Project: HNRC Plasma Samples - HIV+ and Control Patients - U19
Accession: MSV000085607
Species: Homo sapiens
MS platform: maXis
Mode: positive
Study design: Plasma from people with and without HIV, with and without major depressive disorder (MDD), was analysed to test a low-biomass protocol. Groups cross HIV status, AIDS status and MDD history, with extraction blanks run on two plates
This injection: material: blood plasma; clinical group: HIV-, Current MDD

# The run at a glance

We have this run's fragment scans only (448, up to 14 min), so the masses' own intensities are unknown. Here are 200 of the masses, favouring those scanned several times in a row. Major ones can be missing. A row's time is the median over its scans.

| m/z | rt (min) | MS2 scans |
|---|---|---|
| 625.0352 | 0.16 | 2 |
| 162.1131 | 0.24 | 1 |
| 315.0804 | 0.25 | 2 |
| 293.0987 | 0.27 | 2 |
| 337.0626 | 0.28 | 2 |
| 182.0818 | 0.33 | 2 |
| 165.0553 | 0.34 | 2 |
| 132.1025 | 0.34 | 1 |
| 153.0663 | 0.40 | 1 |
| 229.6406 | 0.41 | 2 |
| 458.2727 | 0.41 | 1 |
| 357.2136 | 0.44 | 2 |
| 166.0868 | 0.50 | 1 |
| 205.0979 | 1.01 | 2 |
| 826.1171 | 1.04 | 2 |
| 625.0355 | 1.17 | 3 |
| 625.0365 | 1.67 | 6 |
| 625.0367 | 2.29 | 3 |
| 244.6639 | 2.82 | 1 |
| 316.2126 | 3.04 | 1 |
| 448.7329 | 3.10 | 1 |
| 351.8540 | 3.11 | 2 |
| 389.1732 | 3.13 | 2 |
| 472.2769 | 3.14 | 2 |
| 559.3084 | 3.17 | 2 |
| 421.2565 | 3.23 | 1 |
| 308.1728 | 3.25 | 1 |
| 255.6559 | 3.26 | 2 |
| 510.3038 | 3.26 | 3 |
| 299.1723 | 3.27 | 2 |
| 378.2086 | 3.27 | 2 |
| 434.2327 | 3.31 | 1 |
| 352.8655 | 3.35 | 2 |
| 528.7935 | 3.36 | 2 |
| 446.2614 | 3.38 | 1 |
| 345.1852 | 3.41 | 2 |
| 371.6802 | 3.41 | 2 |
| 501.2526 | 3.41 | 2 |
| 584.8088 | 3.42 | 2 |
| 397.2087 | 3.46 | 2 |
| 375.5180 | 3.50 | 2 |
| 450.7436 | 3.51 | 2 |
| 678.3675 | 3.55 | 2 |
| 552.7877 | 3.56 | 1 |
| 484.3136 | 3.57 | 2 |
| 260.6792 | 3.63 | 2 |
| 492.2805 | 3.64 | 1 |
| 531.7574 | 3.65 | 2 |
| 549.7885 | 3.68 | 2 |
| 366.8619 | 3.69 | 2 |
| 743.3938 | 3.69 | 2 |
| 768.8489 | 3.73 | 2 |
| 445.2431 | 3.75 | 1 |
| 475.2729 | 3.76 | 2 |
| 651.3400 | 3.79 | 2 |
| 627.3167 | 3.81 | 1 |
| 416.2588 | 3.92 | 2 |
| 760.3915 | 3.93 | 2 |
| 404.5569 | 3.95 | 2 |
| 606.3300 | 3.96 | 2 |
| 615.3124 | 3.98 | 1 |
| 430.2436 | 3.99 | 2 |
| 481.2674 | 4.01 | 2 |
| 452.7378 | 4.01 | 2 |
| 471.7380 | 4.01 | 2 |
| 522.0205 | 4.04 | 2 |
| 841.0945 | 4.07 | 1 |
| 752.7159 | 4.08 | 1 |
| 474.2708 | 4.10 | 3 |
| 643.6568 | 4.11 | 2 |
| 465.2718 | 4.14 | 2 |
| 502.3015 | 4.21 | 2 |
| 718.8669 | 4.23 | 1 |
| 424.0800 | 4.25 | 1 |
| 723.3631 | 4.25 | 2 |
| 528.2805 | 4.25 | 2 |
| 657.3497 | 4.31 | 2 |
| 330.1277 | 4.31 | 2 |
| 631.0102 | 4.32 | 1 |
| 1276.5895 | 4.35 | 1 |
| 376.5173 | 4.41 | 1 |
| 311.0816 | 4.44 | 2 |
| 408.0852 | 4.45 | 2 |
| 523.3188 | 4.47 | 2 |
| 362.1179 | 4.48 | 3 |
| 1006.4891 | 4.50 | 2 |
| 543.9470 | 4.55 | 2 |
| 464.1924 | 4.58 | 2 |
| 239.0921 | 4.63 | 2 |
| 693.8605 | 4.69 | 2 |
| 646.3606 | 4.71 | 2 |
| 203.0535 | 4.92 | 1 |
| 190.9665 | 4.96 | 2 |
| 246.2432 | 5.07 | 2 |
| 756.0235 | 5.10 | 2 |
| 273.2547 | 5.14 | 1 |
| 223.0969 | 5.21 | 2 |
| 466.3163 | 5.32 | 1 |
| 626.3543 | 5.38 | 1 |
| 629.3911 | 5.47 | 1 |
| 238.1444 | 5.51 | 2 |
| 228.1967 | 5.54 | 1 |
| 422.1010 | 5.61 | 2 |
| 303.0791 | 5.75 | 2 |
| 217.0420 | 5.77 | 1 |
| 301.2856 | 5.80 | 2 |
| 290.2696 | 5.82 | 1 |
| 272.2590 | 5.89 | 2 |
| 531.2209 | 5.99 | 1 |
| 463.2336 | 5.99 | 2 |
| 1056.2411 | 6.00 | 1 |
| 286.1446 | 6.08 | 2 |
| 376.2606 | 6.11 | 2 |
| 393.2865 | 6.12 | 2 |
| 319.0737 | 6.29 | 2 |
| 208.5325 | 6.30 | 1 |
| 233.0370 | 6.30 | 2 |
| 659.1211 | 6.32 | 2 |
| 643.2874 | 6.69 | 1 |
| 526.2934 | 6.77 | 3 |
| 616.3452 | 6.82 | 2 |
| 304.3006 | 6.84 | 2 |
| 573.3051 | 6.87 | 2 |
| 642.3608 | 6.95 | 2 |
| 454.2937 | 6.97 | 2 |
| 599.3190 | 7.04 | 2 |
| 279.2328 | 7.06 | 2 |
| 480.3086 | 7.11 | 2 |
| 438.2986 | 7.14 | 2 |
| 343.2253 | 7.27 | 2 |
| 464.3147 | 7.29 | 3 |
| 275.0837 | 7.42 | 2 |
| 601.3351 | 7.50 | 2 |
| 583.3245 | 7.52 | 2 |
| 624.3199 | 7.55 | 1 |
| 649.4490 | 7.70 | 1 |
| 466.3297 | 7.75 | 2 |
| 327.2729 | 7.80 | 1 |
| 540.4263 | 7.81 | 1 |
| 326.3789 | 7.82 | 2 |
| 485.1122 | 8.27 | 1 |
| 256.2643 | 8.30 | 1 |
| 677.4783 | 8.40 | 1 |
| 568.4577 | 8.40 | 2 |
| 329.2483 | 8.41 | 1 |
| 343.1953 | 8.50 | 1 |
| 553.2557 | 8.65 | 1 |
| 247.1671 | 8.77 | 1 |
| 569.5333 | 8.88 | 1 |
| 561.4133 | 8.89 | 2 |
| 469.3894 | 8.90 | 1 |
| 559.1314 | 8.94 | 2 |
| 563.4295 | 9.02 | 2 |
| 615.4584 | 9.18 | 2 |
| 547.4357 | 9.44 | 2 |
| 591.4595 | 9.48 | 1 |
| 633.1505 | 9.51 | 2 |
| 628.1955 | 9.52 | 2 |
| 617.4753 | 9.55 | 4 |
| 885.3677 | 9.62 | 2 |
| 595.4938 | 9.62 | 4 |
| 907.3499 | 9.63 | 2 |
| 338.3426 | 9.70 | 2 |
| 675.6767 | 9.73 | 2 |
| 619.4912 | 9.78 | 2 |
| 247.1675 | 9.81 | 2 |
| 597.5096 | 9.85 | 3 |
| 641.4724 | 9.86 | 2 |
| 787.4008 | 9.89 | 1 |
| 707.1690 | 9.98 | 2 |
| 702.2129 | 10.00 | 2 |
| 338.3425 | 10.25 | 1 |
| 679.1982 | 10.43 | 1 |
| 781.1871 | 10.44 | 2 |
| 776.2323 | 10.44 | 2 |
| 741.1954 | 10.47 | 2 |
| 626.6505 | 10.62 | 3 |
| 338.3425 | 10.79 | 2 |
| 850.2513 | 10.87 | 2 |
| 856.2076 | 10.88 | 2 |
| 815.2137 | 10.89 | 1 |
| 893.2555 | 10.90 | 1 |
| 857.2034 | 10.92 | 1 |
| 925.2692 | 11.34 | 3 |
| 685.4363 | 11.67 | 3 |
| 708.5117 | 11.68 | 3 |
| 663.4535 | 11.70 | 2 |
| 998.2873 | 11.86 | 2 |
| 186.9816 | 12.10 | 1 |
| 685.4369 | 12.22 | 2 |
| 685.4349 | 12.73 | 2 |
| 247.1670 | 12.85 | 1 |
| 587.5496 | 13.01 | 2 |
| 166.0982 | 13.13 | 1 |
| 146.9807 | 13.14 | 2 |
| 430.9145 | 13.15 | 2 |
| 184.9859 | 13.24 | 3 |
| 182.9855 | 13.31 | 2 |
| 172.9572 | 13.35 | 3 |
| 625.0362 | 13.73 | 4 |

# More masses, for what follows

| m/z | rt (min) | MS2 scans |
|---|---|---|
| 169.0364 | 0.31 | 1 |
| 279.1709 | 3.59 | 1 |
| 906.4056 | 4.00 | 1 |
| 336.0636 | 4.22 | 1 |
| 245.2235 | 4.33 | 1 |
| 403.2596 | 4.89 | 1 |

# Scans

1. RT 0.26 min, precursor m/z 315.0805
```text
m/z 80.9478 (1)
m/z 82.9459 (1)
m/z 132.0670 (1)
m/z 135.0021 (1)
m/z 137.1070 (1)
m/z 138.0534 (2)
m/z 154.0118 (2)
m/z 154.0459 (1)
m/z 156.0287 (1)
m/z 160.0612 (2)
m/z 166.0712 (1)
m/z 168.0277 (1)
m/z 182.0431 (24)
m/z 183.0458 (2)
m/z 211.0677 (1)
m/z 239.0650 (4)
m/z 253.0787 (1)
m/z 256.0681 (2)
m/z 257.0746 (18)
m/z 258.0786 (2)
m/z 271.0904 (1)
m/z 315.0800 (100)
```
Level 3: C10H16N2O8 | [M+Na]+ | EDTA or isomer | O=C(O)CN(CCN(CC(=O)O)CC(=O)O)CC(=O)O.
Annotated peaks:
m/z 138.0534 C5H9NNaO2+
m/z 154.0118 C4H5NNaO4+
m/z 182.0431 C6H9NNaO4+
m/z 239.0650 C8H12N2NaO5+ (C2H4O3 lost)
m/z 257.0746 C8H14N2NaO6+ (C2H2O2 lost)
m/z 315.0800 C10H16N2NaO8+ precursor

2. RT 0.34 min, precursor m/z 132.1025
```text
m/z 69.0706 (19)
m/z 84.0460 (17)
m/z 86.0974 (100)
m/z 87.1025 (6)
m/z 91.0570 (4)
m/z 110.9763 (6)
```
[M+H]+ of C6H13NO2; a weak lead is Leucine, CC(C)CC(N)C(=O)O or something close to it. Estimated probability 0.62. Class: Carboxylic acids and derivatives.
Annotated peaks:
m/z 69.0706 C5H9+ (CH5NO2 lost)
m/z 86.0974 C5H12N+ (CH2O2 lost)

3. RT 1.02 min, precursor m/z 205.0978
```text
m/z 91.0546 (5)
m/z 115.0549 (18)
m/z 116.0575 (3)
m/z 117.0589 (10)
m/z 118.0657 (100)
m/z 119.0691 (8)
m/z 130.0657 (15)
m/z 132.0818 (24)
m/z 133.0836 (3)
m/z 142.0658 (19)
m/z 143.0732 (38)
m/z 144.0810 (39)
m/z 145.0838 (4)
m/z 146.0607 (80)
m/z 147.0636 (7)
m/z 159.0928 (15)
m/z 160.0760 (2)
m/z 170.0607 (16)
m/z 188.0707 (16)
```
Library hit: Tryptophan; C11H12N2O2; [M+H]+; NC(Cc1c[nH]c2ccccc12)C(=O)O.
Annotated peaks:
m/z 91.0546 C7H7+
m/z 115.0549 C9H7+ (C2H6N2O2 lost)
m/z 118.0657 C8H8N+ (C3H5NO2 lost)
m/z 130.0657 C9H8N+ indolylmethyl (quinolinium)
m/z 132.0818 C9H10N+ (C2H3NO2 lost)
m/z 142.0658 C10H8N+ (CH5NO2 lost)
m/z 143.0732 C10H9N+•
m/z 144.0810 C10H10N+ (CH3NO2 lost)
m/z 146.0607 C9H8NO+ (C2H5NO lost)
m/z 159.0928 C10H11N2+ tryptophan immonium
m/z 170.0607 C11H8NO+ (H2O + NH3 lost)
m/z 188.0707 C11H10NO2+ (NH3 lost)

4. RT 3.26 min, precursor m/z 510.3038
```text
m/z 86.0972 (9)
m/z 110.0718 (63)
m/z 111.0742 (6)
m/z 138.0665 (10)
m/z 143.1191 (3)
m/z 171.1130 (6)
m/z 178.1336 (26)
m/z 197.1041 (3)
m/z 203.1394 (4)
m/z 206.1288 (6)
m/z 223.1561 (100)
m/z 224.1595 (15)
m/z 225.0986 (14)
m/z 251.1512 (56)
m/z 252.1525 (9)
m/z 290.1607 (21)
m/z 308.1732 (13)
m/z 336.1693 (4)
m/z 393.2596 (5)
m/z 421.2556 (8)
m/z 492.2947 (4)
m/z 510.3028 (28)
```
[M+H]+ of C23H39N7O6; a weak lead is CC(C)CC(NC(=O)CNC(=O)C(CC(C)C)NC(=O)C(N)Cc1cnc[nH]1)C(=O)NC(C)C(=O)O or something close to it. Estimated probability 0.52.
Possible structures for C23H39N7O6 [M+H]+ (probability):
CC(C)CC(NC(=O)CNC(=O)C(CC(C)C)NC(=O)C(N)Cc1cnc[nH]1)C(=O)NC(C)C(=O)O: 32%
CCC(C)C(NC(=O)C(N)Cc1cnc[nH]1)C(=O)NCC(=O)NC(CC(C)C)C(=O)NC(C)C(=O)O (in silico): 3%
none of these: 65%
Annotated peaks:
m/z 86.0972 C5H12N+
m/z 110.0718 C5H8N3+
m/z 138.0665 C6H8N3O+
m/z 171.1130 C8H15N2O2+
m/z 225.0986 C9H13N4O3+
m/z 290.1607 C13H24NO6+
m/z 308.1732 C14H22N5O3+
m/z 336.1693 C15H22N5O4+
m/z 421.2556 C20H33N6O4+ (C3H7NO2 lost)
m/z 492.2947 C23H38N7O5+ (H2O lost)
m/z 510.3028 C23H40N7O6+ precursor

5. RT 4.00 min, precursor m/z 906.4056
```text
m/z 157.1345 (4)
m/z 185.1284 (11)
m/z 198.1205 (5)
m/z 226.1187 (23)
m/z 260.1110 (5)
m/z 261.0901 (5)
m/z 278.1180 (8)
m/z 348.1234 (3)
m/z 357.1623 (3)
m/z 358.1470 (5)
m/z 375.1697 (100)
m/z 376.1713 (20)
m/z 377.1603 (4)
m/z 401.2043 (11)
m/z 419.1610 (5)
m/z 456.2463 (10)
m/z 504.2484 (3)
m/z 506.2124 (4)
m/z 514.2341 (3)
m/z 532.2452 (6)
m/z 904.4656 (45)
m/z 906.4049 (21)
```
[M+H]+ of C37H63N9O13S2; a weak lead is CSCCC(NC(=O)C(CCC(N)=O)NC(=O)C1CCCN1C(=O)C(CCSC)NC(=O)C(CC(=O)O)NC(=O)C(NC(=O)C(CC(C)C)NC(=O)C(C)N)C(C)O)C(=O)O or something close to it. Estimated probability 0.52.
Possible structures for C37H63N9O13S2 [M+H]+ (probability):
CSCCC(NC(=O)C(CCC(N)=O)NC(=O)C1CCCN1C(=O)C(CCSC)NC(=O)C(CC(=O)O)NC(=O)C(NC(=O)C(CC(C)C)NC(=O)C(C)N)C(C)O)C(=O)O: 40%
CSCCC(NC(=O)C(CCC(N)=O)NC(=O)C1CCCN1C(=O)C(CCSC)NC(=O)C(CC(=O)O)NC(=O)C(NC(=O)C(C)NC(=O)C(N)CC(C)C)C(C)O)C(=O)O (in silico): 3%
none of these: 57%
Annotated peaks:
m/z 157.1345 C8H17N2O+
m/z 906.4049 C37H64N9O13S2+ precursor

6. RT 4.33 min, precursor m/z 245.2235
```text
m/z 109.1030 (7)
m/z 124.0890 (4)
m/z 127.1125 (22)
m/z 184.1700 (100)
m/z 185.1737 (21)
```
Tentatively N,N-dimethyl-3-(octanoylamino)propan-1-amine oxide, CCCCCCCC(=O)NCCC[N+](C)(C)[O-] (C13H28N2O2, [M+H]+). Estimated probability 0.51.
Possible structures for C13H28N2O2 [M+H]+ (probability):
N,N-dimethyl-3-(octanoylamino)propan-1-amine oxide, CCCCCCCC(=O)NCCC[N+](C)(C)[O-]: 51%
none of these: 49%
Annotated peaks:
m/z 127.1125 C8H15O+
m/z 184.1700 C11H22NO+ (C2H7NO lost)

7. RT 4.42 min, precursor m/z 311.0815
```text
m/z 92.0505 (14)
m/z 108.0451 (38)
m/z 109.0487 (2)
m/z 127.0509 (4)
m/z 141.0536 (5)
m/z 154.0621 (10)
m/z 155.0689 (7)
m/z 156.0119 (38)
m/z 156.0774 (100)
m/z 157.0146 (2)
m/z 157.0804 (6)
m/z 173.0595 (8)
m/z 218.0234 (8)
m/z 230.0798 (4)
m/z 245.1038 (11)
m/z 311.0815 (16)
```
Likely Sulfadimethoxine, COc1cc(NS(=O)(=O)c2ccc(N)cc2)nc(OC)n1 (C12H14N4O4S, [M+H]+). Estimated probability 0.79.
Possible structures for C12H14N4O4S [M+H]+ (probability):
Sulfadimethoxine, COc1cc(NS(=O)(=O)c2ccc(N)cc2)nc(OC)n1: 79%
sulphamoprine, COc1cc(OC)nc(NS(=O)(=O)c2ccc(N)cc2)n1: 9%
Sulfadoxine, COc1ncnc(NS(=O)(=O)c2ccc(N)cc2)c1OC: 5%
none of these: 7%
Annotated peaks:
m/z 92.0505 C6H6N+
m/z 108.0451 C6H6NO+
m/z 154.0621 C6H8N3O2+
m/z 156.0119 C6H6NO2S+
m/z 156.0774 C6H10N3O2+
m/z 218.0234 C6H8N3O4S+ (C6H7N lost)
m/z 245.1038 C12H13N4O2+ (H2O2S lost)
m/z 311.0815 C12H15N4O4S+ precursor

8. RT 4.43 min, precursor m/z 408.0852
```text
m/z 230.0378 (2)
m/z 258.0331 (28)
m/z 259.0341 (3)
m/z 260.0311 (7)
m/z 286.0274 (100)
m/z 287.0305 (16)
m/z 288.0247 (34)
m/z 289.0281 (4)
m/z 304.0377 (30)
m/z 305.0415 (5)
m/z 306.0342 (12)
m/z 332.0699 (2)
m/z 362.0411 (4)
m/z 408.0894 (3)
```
Tentatively CCOC(=O)c1c(COCC(=O)O)nc(C)c(C(=O)O)c1-c1ccccc1Cl (C19H18ClNO7, [M+H]+). Estimated probability 0.50.
Possible structures for C19H18ClNO7 [M+H]+ (probability):
CCOC(=O)c1c(COCC(=O)O)nc(C)c(C(=O)O)c1-c1ccccc1Cl: 50%
none of these: 50%
Annotated peaks:
m/z 258.0331 C14H9ClNO2+
m/z 286.0274 C15H9ClNO3+
m/z 304.0377 C15H11ClNO4+
m/z 306.0342 C18H9ClNO2+
m/z 408.0894 C19H19ClNO7+ precursor

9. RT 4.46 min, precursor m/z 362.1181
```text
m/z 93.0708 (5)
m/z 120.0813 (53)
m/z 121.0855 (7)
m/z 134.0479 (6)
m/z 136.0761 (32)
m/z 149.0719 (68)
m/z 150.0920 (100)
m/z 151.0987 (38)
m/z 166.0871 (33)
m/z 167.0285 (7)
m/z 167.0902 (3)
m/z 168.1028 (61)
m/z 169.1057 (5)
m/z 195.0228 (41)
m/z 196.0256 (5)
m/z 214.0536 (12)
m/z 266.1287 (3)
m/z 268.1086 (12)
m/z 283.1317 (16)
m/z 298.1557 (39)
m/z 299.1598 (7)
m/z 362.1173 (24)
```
Level 3: C17H19N3O4S | [M+H]+ | Omeprazole sulfone or isomer | O=S(=O)(Cc1ncc(C)c(OC)c1C)c1nc2cc(OC)ccc2[nH]1.
Annotated peaks:
m/z 93.0708 C7H9+
m/z 120.0813 C8H10N+
m/z 136.0761 C8H10NO+
m/z 149.0719 C8H9N2O+
m/z 150.0920 C9H12NO+
m/z 166.0871 C9H12NO2+
m/z 168.1028 C9H14NO2+
m/z 283.1317 C16H17N3O2+•
m/z 298.1557 C17H20N3O2+ (O2S lost)
m/z 362.1173 C17H20N3O4S+ precursor

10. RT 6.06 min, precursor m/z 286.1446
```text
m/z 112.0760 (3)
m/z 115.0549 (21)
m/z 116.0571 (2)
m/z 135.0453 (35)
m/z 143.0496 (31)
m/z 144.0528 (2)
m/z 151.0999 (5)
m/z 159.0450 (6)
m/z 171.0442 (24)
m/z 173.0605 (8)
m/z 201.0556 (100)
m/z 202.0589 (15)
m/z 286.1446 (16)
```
[M+H]+, C17H19NO3, C(C=Cc1ccc2c(c1)OCO2)=CC(=O)N1CCCCC1, Piperine [level 2].
Annotated peaks:
m/z 112.0760 C6H10NO+
m/z 115.0549 C9H7+
m/z 135.0453 C8H7O2+
m/z 143.0496 C10H7O+
m/z 159.0450 C10H7O2+
m/z 171.0442 C11H7O2+
m/z 173.0605 C11H9O2+
m/z 201.0556 C12H9O3+ (C5H11N lost)
m/z 286.1446 C17H20NO3+ precursor

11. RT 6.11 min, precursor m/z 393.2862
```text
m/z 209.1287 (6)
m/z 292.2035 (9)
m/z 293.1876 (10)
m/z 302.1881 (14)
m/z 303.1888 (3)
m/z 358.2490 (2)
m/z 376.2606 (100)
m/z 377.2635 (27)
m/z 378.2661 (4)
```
Tentatively CC(C)(C)C(=O)Nc1cc(NC(=O)C(C)(C)C)cc(NC(=O)C(C)(C)C)c1 (C21H33N3O3, [M+NH4]+). Estimated probability 0.67. Class: Benzene and substituted derivatives.
Possible structures for C21H33N3O3 [M+NH4]+ (probability):
CC(C)(C)C(=O)Nc1cc(NC(=O)C(C)(C)C)cc(NC(=O)C(C)(C)C)c1: 67%
N-[3,5-bis(2-methylbutanoylamino)phenyl]-2-methylbutanamide, CCC(C)C(=O)Nc1cc(NC(=O)C(C)CC)cc(NC(=O)C(C)CC)c1: 5%
none of these: 28%
Annotated peaks:
m/z 209.1287 C11H17N2O2+
m/z 292.2035 C16H26N3O2+
m/z 293.1876 C16H25N2O3+
m/z 302.1881 C19H26O3+•
m/z 376.2606 C21H34N3O3+ (NH3 lost)

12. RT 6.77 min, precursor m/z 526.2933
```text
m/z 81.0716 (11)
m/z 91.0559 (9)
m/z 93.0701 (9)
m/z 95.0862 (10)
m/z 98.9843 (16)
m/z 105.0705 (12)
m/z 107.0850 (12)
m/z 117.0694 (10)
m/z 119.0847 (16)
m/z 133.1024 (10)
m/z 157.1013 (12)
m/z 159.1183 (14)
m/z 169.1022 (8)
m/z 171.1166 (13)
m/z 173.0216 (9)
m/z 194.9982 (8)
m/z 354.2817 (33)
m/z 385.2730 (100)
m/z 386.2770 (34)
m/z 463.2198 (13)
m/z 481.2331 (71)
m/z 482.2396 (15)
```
Fragments are those of a lysophosphatidylethanolamine. Mass fits LPE 22:6, C27H44NO7P, as [M+H]+.
Annotated peaks:
m/z 93.0701 C7H9+
m/z 95.0862 C7H11+
m/z 98.9843 H4O4P+
m/z 105.0705 C8H9+
m/z 133.1024 C10H13+
m/z 157.1013 C12H13+
m/z 159.1183 C12H15+
m/z 169.1022 C13H13+
m/z 173.0216 C3H10O6P+
m/z 354.2817 C24H36NO+

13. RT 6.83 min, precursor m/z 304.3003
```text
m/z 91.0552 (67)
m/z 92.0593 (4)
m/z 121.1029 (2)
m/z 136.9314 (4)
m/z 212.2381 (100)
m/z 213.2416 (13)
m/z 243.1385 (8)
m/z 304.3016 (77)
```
[M]+ of C21H38N: Benzododecinium, CCCCCCCCCCCC[N+](C)(C)Cc1ccccc1, or an isomer much like it. Estimated probability 0.96. Class: Benzene and substituted derivatives.
Annotated peaks:
m/z 91.0552 C7H7+
m/z 212.2381 C14H30N+ (C7H8 lost)
m/z 304.3016 C21H38N+ precursor

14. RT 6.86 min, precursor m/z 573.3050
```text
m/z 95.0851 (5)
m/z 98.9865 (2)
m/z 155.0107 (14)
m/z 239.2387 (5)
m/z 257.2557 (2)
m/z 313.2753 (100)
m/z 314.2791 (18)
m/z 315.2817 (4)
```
Likely the lipid LPI 16:0 (C25H49O12P, [M+H]+). Estimated probability 0.89.
Annotated peaks:
m/z 95.0851 C7H11+
m/z 155.0107 C3H8O5P+
m/z 239.2387 C16H31O+
m/z 313.2753 C19H37O3+

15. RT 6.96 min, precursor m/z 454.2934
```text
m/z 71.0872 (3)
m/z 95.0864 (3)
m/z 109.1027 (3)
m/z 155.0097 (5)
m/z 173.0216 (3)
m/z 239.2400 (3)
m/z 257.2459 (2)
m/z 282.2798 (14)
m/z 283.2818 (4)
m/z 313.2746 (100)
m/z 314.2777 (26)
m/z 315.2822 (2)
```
lysophosphatidylethanolamine; LPE 16:0; C21H44NO7P; [M+H]+.
Annotated peaks:
m/z 282.2798 C18H36NO+
m/z 313.2746 C19H37O3+

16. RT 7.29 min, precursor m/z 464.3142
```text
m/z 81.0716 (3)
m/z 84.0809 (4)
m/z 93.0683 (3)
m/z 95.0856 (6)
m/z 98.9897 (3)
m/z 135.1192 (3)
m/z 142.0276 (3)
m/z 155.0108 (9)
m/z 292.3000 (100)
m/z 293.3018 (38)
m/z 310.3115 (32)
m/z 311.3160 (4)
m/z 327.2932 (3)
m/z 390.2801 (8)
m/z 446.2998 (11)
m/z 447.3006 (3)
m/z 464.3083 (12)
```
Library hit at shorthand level: LPE O-18:2 | C23H46NO6P | [M+H]+.
Annotated peaks:
m/z 155.0108 C3H8O5P+
m/z 292.3000 C20H38N+
m/z 310.3115 C20H40NO+
m/z 390.2801 C20H41NO4P+ (C3H6O2 lost)

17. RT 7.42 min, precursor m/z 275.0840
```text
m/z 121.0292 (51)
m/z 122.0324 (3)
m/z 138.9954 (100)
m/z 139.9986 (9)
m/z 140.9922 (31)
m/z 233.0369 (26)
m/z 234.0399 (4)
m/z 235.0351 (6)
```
Tentatively (4-chlorophenyl)-(4-propan-2-yloxyphenyl)methanone, CC(C)Oc1ccc(C(=O)c2ccc(Cl)cc2)cc1 (C16H15ClO2, [M+H]+). Estimated probability 0.55.
Possible structures for C16H15ClO2 [M+H]+ (probability):
(4-chlorophenyl)-(4-propan-2-yloxyphenyl)methanone, CC(C)Oc1ccc(C(=O)c2ccc(Cl)cc2)cc1: 55%
(3-chlorophenyl)-(4-propan-2-yloxyphenyl)methanone, CC(C)Oc1ccc(C(=O)c2cccc(Cl)c2)cc1: 15%
(2-chlorophenyl)-(4-propan-2-yloxyphenyl)methanone, CC(C)Oc1ccc(C(=O)c2ccccc2Cl)cc1: 12%
none of these: 18%
Annotated peaks:
m/z 121.0292 C7H5O2+
m/z 138.9954 C7H4ClO+
m/z 233.0369 C13H10ClO2+ (C3H6 lost)

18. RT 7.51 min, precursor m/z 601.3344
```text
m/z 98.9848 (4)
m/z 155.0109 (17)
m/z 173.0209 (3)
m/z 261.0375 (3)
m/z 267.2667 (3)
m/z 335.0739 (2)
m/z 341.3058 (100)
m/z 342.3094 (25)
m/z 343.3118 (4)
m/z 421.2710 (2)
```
Likely the lipid LPI 18:0 (C27H53O12P, [M+H]+). Estimated probability 0.78.
Annotated peaks:
m/z 98.9848 H4O4P+
m/z 155.0109 C3H8O5P+
m/z 341.3058 C21H41O3+

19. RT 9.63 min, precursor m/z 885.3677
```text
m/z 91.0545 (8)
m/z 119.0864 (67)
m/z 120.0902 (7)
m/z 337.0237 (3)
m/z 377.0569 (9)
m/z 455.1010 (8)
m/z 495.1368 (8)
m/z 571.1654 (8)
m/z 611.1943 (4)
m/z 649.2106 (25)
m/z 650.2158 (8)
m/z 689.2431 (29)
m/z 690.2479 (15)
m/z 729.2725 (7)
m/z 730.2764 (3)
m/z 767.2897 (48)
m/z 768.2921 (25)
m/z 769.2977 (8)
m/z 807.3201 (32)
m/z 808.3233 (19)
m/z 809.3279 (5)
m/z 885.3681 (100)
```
Tentatively CC(C)(c1ccccc1)c1ccc(OP2(=O)OCC3(CO2)COP(=O)(Oc2ccc(C(C)(C)c4ccccc4)cc2C(C)(C)c2ccccc2)OC3)c(C(C)(C)c2ccccc2)c1 (C53H58O8P2, [M+H]+). Estimated probability 0.55.
Possible structures for C53H58O8P2 [M+H]+ (probability):
CC(C)(c1ccccc1)c1ccc(OP2(=O)OCC3(CO2)COP(=O)(Oc2ccc(C(C)(C)c4ccccc4)cc2C(C)(C)c2ccccc2)OC3)c(C(C)(C)c2ccccc2)c1: 55%
none of these: 45%
Annotated peaks:
m/z 91.0545 C7H7+
m/z 119.0864 C9H11+
m/z 377.0569 C14H19O8P2+
m/z 571.1654 C29H33O8P2+
m/z 611.1943 C39H33O3P2+
m/z 649.2106 C42H35O3P2+
m/z 689.2431 C38H43O8P2+
m/z 690.2479 C45H40O3P2+•
m/z 885.3681 C53H59O8P2+ precursor

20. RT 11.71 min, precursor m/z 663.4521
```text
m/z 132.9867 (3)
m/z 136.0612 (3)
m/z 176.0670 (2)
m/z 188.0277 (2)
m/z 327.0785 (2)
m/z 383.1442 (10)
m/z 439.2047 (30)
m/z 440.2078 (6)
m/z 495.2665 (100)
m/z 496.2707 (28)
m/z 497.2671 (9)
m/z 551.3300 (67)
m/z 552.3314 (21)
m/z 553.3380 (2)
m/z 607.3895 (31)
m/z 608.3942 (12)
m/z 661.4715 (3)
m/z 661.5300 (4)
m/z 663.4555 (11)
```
Putatively Tris(2,4-di-tert-butylphenyl)phosphate (C42H63O4P, [M+H]+): CC(C)(C)c1ccc(OP(=O)(Oc2ccc(C(C)(C)C)cc2C(C)(C)C)Oc2ccc(C(C)(C)C)cc2C(C)(C)C)c(C(C)(C)C)c1.
Annotated peaks:
m/z 327.0785 C18H16O4P+
m/z 383.1442 C22H24O4P+
m/z 439.2047 C26H32O4P+
m/z 495.2665 C30H40O4P+
m/z 551.3300 C34H48O4P+
m/z 663.4555 C42H64O4P+ precursor

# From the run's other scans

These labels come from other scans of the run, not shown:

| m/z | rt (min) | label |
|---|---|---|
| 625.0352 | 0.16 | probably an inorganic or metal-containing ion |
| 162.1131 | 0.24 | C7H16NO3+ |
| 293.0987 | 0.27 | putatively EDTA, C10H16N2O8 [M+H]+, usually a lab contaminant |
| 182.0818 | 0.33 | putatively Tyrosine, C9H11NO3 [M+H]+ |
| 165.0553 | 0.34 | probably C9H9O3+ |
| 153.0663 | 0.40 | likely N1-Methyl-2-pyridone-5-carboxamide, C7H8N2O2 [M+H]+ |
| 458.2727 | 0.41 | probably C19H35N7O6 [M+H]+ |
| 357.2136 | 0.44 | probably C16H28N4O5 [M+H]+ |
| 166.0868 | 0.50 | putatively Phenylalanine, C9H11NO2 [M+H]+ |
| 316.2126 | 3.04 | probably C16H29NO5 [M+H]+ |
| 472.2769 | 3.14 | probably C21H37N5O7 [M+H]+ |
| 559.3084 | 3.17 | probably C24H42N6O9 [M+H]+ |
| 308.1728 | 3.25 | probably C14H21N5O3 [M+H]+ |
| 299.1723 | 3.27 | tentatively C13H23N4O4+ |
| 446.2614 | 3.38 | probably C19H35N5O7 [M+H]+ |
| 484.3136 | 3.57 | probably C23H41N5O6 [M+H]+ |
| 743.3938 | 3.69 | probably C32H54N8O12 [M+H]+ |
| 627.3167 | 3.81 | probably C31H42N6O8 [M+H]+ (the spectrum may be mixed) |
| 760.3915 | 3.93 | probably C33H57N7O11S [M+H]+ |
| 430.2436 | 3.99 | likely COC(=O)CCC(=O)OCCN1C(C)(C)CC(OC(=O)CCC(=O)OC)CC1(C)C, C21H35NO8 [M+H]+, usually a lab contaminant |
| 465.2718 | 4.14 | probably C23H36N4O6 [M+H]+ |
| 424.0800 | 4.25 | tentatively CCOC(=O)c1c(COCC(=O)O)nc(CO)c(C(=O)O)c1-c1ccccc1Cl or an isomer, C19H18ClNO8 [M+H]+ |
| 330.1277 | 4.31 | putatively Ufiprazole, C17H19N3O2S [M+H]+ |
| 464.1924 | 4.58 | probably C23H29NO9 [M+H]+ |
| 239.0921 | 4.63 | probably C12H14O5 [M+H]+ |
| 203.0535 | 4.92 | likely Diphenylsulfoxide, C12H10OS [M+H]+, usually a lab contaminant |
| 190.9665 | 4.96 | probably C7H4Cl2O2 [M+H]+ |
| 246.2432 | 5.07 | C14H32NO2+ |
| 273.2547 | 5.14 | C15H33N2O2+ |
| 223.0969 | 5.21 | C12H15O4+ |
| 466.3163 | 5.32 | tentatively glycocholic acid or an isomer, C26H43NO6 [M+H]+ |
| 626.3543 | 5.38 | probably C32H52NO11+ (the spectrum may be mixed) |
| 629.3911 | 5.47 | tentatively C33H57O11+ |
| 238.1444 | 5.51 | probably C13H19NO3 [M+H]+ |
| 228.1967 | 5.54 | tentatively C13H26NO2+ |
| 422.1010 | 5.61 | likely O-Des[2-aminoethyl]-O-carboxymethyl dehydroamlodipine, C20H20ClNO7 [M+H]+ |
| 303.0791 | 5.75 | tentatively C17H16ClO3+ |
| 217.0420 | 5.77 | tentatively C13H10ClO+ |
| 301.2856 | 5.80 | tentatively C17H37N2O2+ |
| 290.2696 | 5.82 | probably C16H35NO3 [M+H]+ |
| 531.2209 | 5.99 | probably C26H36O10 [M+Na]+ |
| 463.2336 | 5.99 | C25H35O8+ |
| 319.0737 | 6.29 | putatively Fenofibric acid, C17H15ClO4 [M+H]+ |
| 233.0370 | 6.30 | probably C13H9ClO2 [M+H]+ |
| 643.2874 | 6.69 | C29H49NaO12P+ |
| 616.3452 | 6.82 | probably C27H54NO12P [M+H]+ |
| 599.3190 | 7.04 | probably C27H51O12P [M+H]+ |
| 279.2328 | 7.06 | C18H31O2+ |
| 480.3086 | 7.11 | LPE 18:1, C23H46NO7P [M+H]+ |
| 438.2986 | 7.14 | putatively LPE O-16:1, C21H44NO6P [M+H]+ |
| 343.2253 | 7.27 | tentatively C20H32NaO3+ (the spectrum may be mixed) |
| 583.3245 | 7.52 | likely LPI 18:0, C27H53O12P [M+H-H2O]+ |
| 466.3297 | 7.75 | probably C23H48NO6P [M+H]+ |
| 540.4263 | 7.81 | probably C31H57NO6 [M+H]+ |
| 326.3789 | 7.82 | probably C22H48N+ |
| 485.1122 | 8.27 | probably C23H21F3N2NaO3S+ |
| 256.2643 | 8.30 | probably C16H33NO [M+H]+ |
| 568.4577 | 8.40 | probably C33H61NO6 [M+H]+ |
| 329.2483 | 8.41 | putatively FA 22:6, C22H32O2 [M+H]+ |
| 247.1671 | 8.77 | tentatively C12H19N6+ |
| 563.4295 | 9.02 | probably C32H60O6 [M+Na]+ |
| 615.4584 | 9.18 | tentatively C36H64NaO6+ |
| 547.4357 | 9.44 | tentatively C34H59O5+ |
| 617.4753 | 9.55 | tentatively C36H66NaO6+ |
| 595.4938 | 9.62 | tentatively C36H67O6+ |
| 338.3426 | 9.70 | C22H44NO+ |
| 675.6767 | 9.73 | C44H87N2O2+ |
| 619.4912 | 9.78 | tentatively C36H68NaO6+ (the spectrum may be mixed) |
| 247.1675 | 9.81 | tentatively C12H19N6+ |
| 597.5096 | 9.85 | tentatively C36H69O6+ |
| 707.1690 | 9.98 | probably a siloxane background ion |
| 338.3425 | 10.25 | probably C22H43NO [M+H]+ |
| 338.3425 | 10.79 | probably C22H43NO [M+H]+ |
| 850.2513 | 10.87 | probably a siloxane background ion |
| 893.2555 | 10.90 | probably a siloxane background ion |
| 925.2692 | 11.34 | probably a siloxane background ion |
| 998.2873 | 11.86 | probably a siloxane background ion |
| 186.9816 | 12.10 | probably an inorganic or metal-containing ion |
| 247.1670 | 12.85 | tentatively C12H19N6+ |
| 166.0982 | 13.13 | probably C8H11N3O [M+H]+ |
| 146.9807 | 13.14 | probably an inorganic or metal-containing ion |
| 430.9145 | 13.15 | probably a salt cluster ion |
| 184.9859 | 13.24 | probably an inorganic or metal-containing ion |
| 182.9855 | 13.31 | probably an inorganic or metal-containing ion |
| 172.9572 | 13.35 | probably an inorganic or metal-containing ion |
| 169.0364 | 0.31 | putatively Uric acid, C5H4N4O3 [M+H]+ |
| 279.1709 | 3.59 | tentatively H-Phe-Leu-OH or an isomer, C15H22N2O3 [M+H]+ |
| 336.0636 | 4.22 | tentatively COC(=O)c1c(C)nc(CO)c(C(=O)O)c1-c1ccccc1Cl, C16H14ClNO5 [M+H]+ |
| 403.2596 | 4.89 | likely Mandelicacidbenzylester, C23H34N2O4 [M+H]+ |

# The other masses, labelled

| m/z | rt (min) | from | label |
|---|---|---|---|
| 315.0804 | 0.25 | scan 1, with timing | probably [M+Na]+ of the molecule that gives 293.0987 (putatively EDTA), usually a lab contaminant |
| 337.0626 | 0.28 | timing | probably [M+2Na-H]+ of the molecule that gives 293.0987 (putatively EDTA), usually a lab contaminant |
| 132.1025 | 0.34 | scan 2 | tentatively Leucine or an isomer, C6H13NO2 [M+H]+ |
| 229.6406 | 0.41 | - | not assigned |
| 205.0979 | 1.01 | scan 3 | putatively Tryptophan, C11H12N2O2 [M+H]+ |
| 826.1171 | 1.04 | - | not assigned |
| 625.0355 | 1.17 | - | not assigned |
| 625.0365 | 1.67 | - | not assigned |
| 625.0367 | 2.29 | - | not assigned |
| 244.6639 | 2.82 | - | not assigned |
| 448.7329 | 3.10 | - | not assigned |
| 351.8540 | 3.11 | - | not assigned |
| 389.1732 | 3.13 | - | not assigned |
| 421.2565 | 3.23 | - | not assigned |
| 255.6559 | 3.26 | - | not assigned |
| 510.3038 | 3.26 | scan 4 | tentatively CC(C)CC(NC(=O)CNC(=O)C(CC(C)C)NC(=O)C(N)Cc1cnc[nH]1)C(=O)NC(C)C(=O)O or an isomer, C23H39N7O6 [M+H]+ |
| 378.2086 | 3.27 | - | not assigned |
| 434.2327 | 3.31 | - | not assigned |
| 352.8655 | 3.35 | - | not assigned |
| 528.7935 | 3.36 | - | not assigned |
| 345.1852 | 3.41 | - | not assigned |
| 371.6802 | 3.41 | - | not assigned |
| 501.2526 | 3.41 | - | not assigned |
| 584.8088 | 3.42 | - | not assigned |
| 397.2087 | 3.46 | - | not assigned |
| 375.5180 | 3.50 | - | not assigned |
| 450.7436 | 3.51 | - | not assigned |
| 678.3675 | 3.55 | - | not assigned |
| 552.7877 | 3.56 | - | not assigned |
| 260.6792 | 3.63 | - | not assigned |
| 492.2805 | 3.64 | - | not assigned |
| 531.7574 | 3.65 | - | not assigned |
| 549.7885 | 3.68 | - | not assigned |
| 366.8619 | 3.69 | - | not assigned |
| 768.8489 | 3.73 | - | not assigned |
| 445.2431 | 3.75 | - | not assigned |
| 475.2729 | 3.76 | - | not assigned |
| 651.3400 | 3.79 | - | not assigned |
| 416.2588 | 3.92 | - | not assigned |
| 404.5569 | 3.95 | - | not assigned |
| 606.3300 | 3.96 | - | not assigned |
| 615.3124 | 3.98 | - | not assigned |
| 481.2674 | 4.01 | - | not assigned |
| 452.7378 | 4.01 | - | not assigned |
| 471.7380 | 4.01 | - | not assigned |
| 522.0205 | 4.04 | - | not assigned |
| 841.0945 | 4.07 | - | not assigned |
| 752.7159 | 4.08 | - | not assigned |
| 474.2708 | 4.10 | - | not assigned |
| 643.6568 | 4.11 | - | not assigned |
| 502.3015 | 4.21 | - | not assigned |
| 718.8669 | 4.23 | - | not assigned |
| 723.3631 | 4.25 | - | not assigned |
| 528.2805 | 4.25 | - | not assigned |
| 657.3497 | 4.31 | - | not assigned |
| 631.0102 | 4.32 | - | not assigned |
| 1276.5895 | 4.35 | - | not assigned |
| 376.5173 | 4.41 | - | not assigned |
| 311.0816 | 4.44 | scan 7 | likely Sulfadimethoxine, C12H14N4O4S [M+H]+, often an added standard |
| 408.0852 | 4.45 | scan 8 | tentatively CCOC(=O)c1c(COCC(=O)O)nc(C)c(C(=O)O)c1-c1ccccc1Cl, C19H18ClNO7 [M+H]+ |
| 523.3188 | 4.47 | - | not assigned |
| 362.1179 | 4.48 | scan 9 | tentatively Omeprazole sulfone or an isomer, C17H19N3O4S [M+H]+ |
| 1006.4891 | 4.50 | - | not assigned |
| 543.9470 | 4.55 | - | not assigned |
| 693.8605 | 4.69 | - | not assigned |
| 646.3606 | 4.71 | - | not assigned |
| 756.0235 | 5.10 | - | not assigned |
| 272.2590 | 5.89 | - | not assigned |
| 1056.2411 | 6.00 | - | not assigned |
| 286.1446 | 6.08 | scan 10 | putatively Piperine, C17H19NO3 [M+H]+ |
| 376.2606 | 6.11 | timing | probably [M+H]+ of the molecule that gives 393.2865 (C21H33N3O3), usually a lab contaminant |
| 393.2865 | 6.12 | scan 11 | tentatively CC(C)(C)C(=O)Nc1cc(NC(=O)C(C)(C)C)cc(NC(=O)C(C)(C)C)c1, C21H33N3O3 [M+NH4]+, usually a lab contaminant |
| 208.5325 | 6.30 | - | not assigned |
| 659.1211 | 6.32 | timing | probably [2M+Na]+ of the molecule that gives 319.0737 (putatively Fenofibric acid) |
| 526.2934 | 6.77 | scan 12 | LPE 22:6, C27H44NO7P [M+H]+ |
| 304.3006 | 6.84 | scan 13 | Benzododecinium or an isomer, C21H38N [M]+, usually a lab contaminant |
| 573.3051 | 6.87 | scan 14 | likely LPI 16:0, C25H49O12P [M+H]+ |
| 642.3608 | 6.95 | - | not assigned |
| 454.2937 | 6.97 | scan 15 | LPE 16:0, C21H44NO7P [M+H]+ |
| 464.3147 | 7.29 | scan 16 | putatively LPE O-18:2, C23H46NO6P [M+H]+ |
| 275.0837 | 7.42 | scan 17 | tentatively (4-chlorophenyl)-(4-propan-2-yloxyphenyl)methanone, C16H15ClO2 [M+H]+ |
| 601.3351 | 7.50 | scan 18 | likely LPI 18:0, C27H53O12P [M+H]+ |
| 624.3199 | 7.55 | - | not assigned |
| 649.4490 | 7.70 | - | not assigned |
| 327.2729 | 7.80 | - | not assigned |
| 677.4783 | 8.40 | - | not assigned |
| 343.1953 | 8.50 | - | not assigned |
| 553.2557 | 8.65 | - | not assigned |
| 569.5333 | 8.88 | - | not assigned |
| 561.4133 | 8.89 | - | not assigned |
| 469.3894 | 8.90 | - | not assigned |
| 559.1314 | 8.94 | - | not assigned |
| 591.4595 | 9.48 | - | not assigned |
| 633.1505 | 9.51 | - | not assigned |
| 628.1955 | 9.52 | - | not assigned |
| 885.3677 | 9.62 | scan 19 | tentatively CC(C)(c1ccccc1)c1ccc(OP2(=O)OCC3(CO2)COP(=O)(Oc2ccc(C(C)(C)c4ccccc4)cc2C(C)(C)c2ccccc2)OC3)c(C(C)(C)c2ccccc2)c1, C53H58O8P2 [M+H]+, usually a lab contaminant |
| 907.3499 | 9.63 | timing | probably [M+Na]+ of the molecule that gives 885.3677 (C53H58O8P2), usually a lab contaminant |
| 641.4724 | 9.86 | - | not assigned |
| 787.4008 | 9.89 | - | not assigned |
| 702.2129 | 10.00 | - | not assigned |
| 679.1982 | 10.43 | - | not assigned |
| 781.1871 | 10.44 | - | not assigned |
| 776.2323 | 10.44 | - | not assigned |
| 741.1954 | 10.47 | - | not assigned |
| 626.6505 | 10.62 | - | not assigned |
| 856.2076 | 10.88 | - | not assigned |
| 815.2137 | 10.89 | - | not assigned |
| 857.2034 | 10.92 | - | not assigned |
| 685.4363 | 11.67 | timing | probably [M+Na]+ of the molecule that gives 663.4535 (putatively Tris(2,4-di-tert-butylphenyl)phosphate), usually a lab contaminant |
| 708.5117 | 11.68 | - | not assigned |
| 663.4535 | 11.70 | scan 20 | putatively Tris(2,4-di-tert-butylphenyl)phosphate, C42H63O4P [M+H]+, usually a lab contaminant |
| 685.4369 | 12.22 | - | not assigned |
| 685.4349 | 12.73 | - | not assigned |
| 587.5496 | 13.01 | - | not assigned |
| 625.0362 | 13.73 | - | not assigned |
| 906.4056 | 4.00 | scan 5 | tentatively CSCCC(NC(=O)C(CCC(N)=O)NC(=O)C1CCCN1C(=O)C(CCSC)NC(=O)C(CC(=O)O)NC(=O)C(NC(=O)C(CC(C)C)NC(=O)C(C)N)C(C)O)C(=O)O or an isomer, C37H63N9O13S2 [M+H]+ |
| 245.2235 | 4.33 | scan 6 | tentatively N,N-dimethyl-3-(octanoylamino)propan-1-amine oxide, C13H28N2O2 [M+H]+, usually a lab contaminant |

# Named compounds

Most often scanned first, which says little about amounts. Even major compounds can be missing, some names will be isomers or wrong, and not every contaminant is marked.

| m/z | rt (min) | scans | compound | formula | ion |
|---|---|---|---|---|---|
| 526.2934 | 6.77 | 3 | LPE 22:6 | C27H44NO7P | [M+H]+ |
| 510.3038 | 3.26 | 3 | tentatively CC(C)CC(NC(=O)CNC(=O)C(CC(C)C)NC(=O)C(N)Cc1cnc[nH]1)C(=O)NC(C)C(=O)O or an isomer | C23H39N7O6 | [M+H]+ |
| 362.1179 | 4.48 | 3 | tentatively Omeprazole sulfone or an isomer | C17H19N3O4S | [M+H]+ |
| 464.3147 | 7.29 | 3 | putatively LPE O-18:2 | C23H46NO6P | [M+H]+ |
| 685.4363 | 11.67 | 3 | putatively Tris(2,4-di-tert-butylphenyl)phosphate, usually a lab contaminant | C42H63O4P | probably [M+Na]+ |
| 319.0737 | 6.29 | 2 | putatively Fenofibric acid | C17H15ClO4 | [M+H]+ |
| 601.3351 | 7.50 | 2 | likely LPI 18:0 | C27H53O12P | [M+H]+ |
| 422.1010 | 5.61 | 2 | likely O-Des[2-aminoethyl]-O-carboxymethyl dehydroamlodipine | C20H20ClNO7 | [M+H]+ |
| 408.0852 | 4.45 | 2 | tentatively CCOC(=O)c1c(COCC(=O)O)nc(C)c(C(=O)O)c1-c1ccccc1Cl | C19H18ClNO7 | [M+H]+ |
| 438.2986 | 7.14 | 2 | putatively LPE O-16:1 | C21H44NO6P | [M+H]+ |
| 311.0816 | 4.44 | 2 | likely Sulfadimethoxine, often an added standard | C12H14N4O4S | [M+H]+ |
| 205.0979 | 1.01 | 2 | putatively Tryptophan | C11H12N2O2 | [M+H]+ |
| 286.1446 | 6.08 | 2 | putatively Piperine | C17H19NO3 | [M+H]+ |
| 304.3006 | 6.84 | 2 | Benzododecinium or an isomer, usually a lab contaminant | C21H38N | [M]+ |
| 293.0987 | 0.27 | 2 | putatively EDTA, usually a lab contaminant | C10H16N2O8 | [M+H]+ |
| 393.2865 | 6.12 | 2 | tentatively CC(C)(C)C(=O)Nc1cc(NC(=O)C(C)(C)C)cc(NC(=O)C(C)(C)C)c1, usually a lab contaminant | C21H33N3O3 | [M+NH4]+ |
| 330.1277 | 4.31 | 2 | putatively Ufiprazole | C17H19N3O2S | [M+H]+ |
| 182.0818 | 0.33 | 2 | putatively Tyrosine | C9H11NO3 | [M+H]+ |
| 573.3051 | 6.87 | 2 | likely LPI 16:0 | C25H49O12P | [M+H]+ |
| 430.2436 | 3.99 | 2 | likely COC(=O)CCC(=O)OCCN1C(C)(C)CC(OC(=O)CCC(=O)OC)CC1(C)C, usually a lab contaminant | C21H35NO8 | [M+H]+ |
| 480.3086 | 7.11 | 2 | LPE 18:1 | C23H46NO7P | [M+H]+ |
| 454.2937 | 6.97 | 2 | LPE 16:0 | C21H44NO7P | [M+H]+ |
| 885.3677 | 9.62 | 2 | tentatively CC(C)(c1ccccc1)c1ccc(OP2(=O)OCC3(CO2)COP(=O)(Oc2ccc(C(C)(C)c4ccccc4)cc2C(C)(C)c2ccccc2)OC3)c(C(C)(C)c2ccccc2)c1, usually a lab contaminant | C53H58O8P2 | [M+H]+ |
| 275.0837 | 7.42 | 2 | tentatively (4-chlorophenyl)-(4-propan-2-yloxyphenyl)methanone | C16H15ClO2 | [M+H]+ |
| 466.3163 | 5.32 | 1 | tentatively glycocholic acid or an isomer | C26H43NO6 | [M+H]+ |
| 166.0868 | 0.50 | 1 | putatively Phenylalanine | C9H11NO2 | [M+H]+ |
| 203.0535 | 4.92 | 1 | likely Diphenylsulfoxide, usually a lab contaminant | C12H10OS | [M+H]+ |
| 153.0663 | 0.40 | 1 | likely N1-Methyl-2-pyridone-5-carboxamide | C7H8N2O2 | [M+H]+ |
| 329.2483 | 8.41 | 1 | putatively FA 22:6 | C22H32O2 | [M+H]+ |
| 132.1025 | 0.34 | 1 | tentatively Leucine or an isomer | C6H13NO2 | [M+H]+ |
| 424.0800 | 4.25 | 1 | tentatively CCOC(=O)c1c(COCC(=O)O)nc(CO)c(C(=O)O)c1-c1ccccc1Cl or an isomer | C19H18ClNO8 | [M+H]+ |
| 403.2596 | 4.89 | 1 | likely Mandelicacidbenzylester | C23H34N2O4 | [M+H]+ |
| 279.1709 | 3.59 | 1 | tentatively H-Phe-Leu-OH or an isomer | C15H22N2O3 | [M+H]+ |
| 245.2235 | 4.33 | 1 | tentatively N,N-dimethyl-3-(octanoylamino)propan-1-amine oxide, usually a lab contaminant | C13H28N2O2 | [M+H]+ |
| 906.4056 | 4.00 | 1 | tentatively CSCCC(NC(=O)C(CCC(N)=O)NC(=O)C1CCCN1C(=O)C(CCSC)NC(=O)C(CC(=O)O)NC(=O)C(NC(=O)C(CC(C)C)NC(=O)C(C)N)C(C)O)C(=O)O or an isomer | C37H63N9O13S2 | [M+H]+ |
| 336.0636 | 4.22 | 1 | tentatively COC(=O)c1c(C)nc(CO)c(C(=O)O)c1-c1ccccc1Cl | C16H14ClNO5 | [M+H]+ |
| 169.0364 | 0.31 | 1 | putatively Uric acid | C5H4N4O3 | [M+H]+ |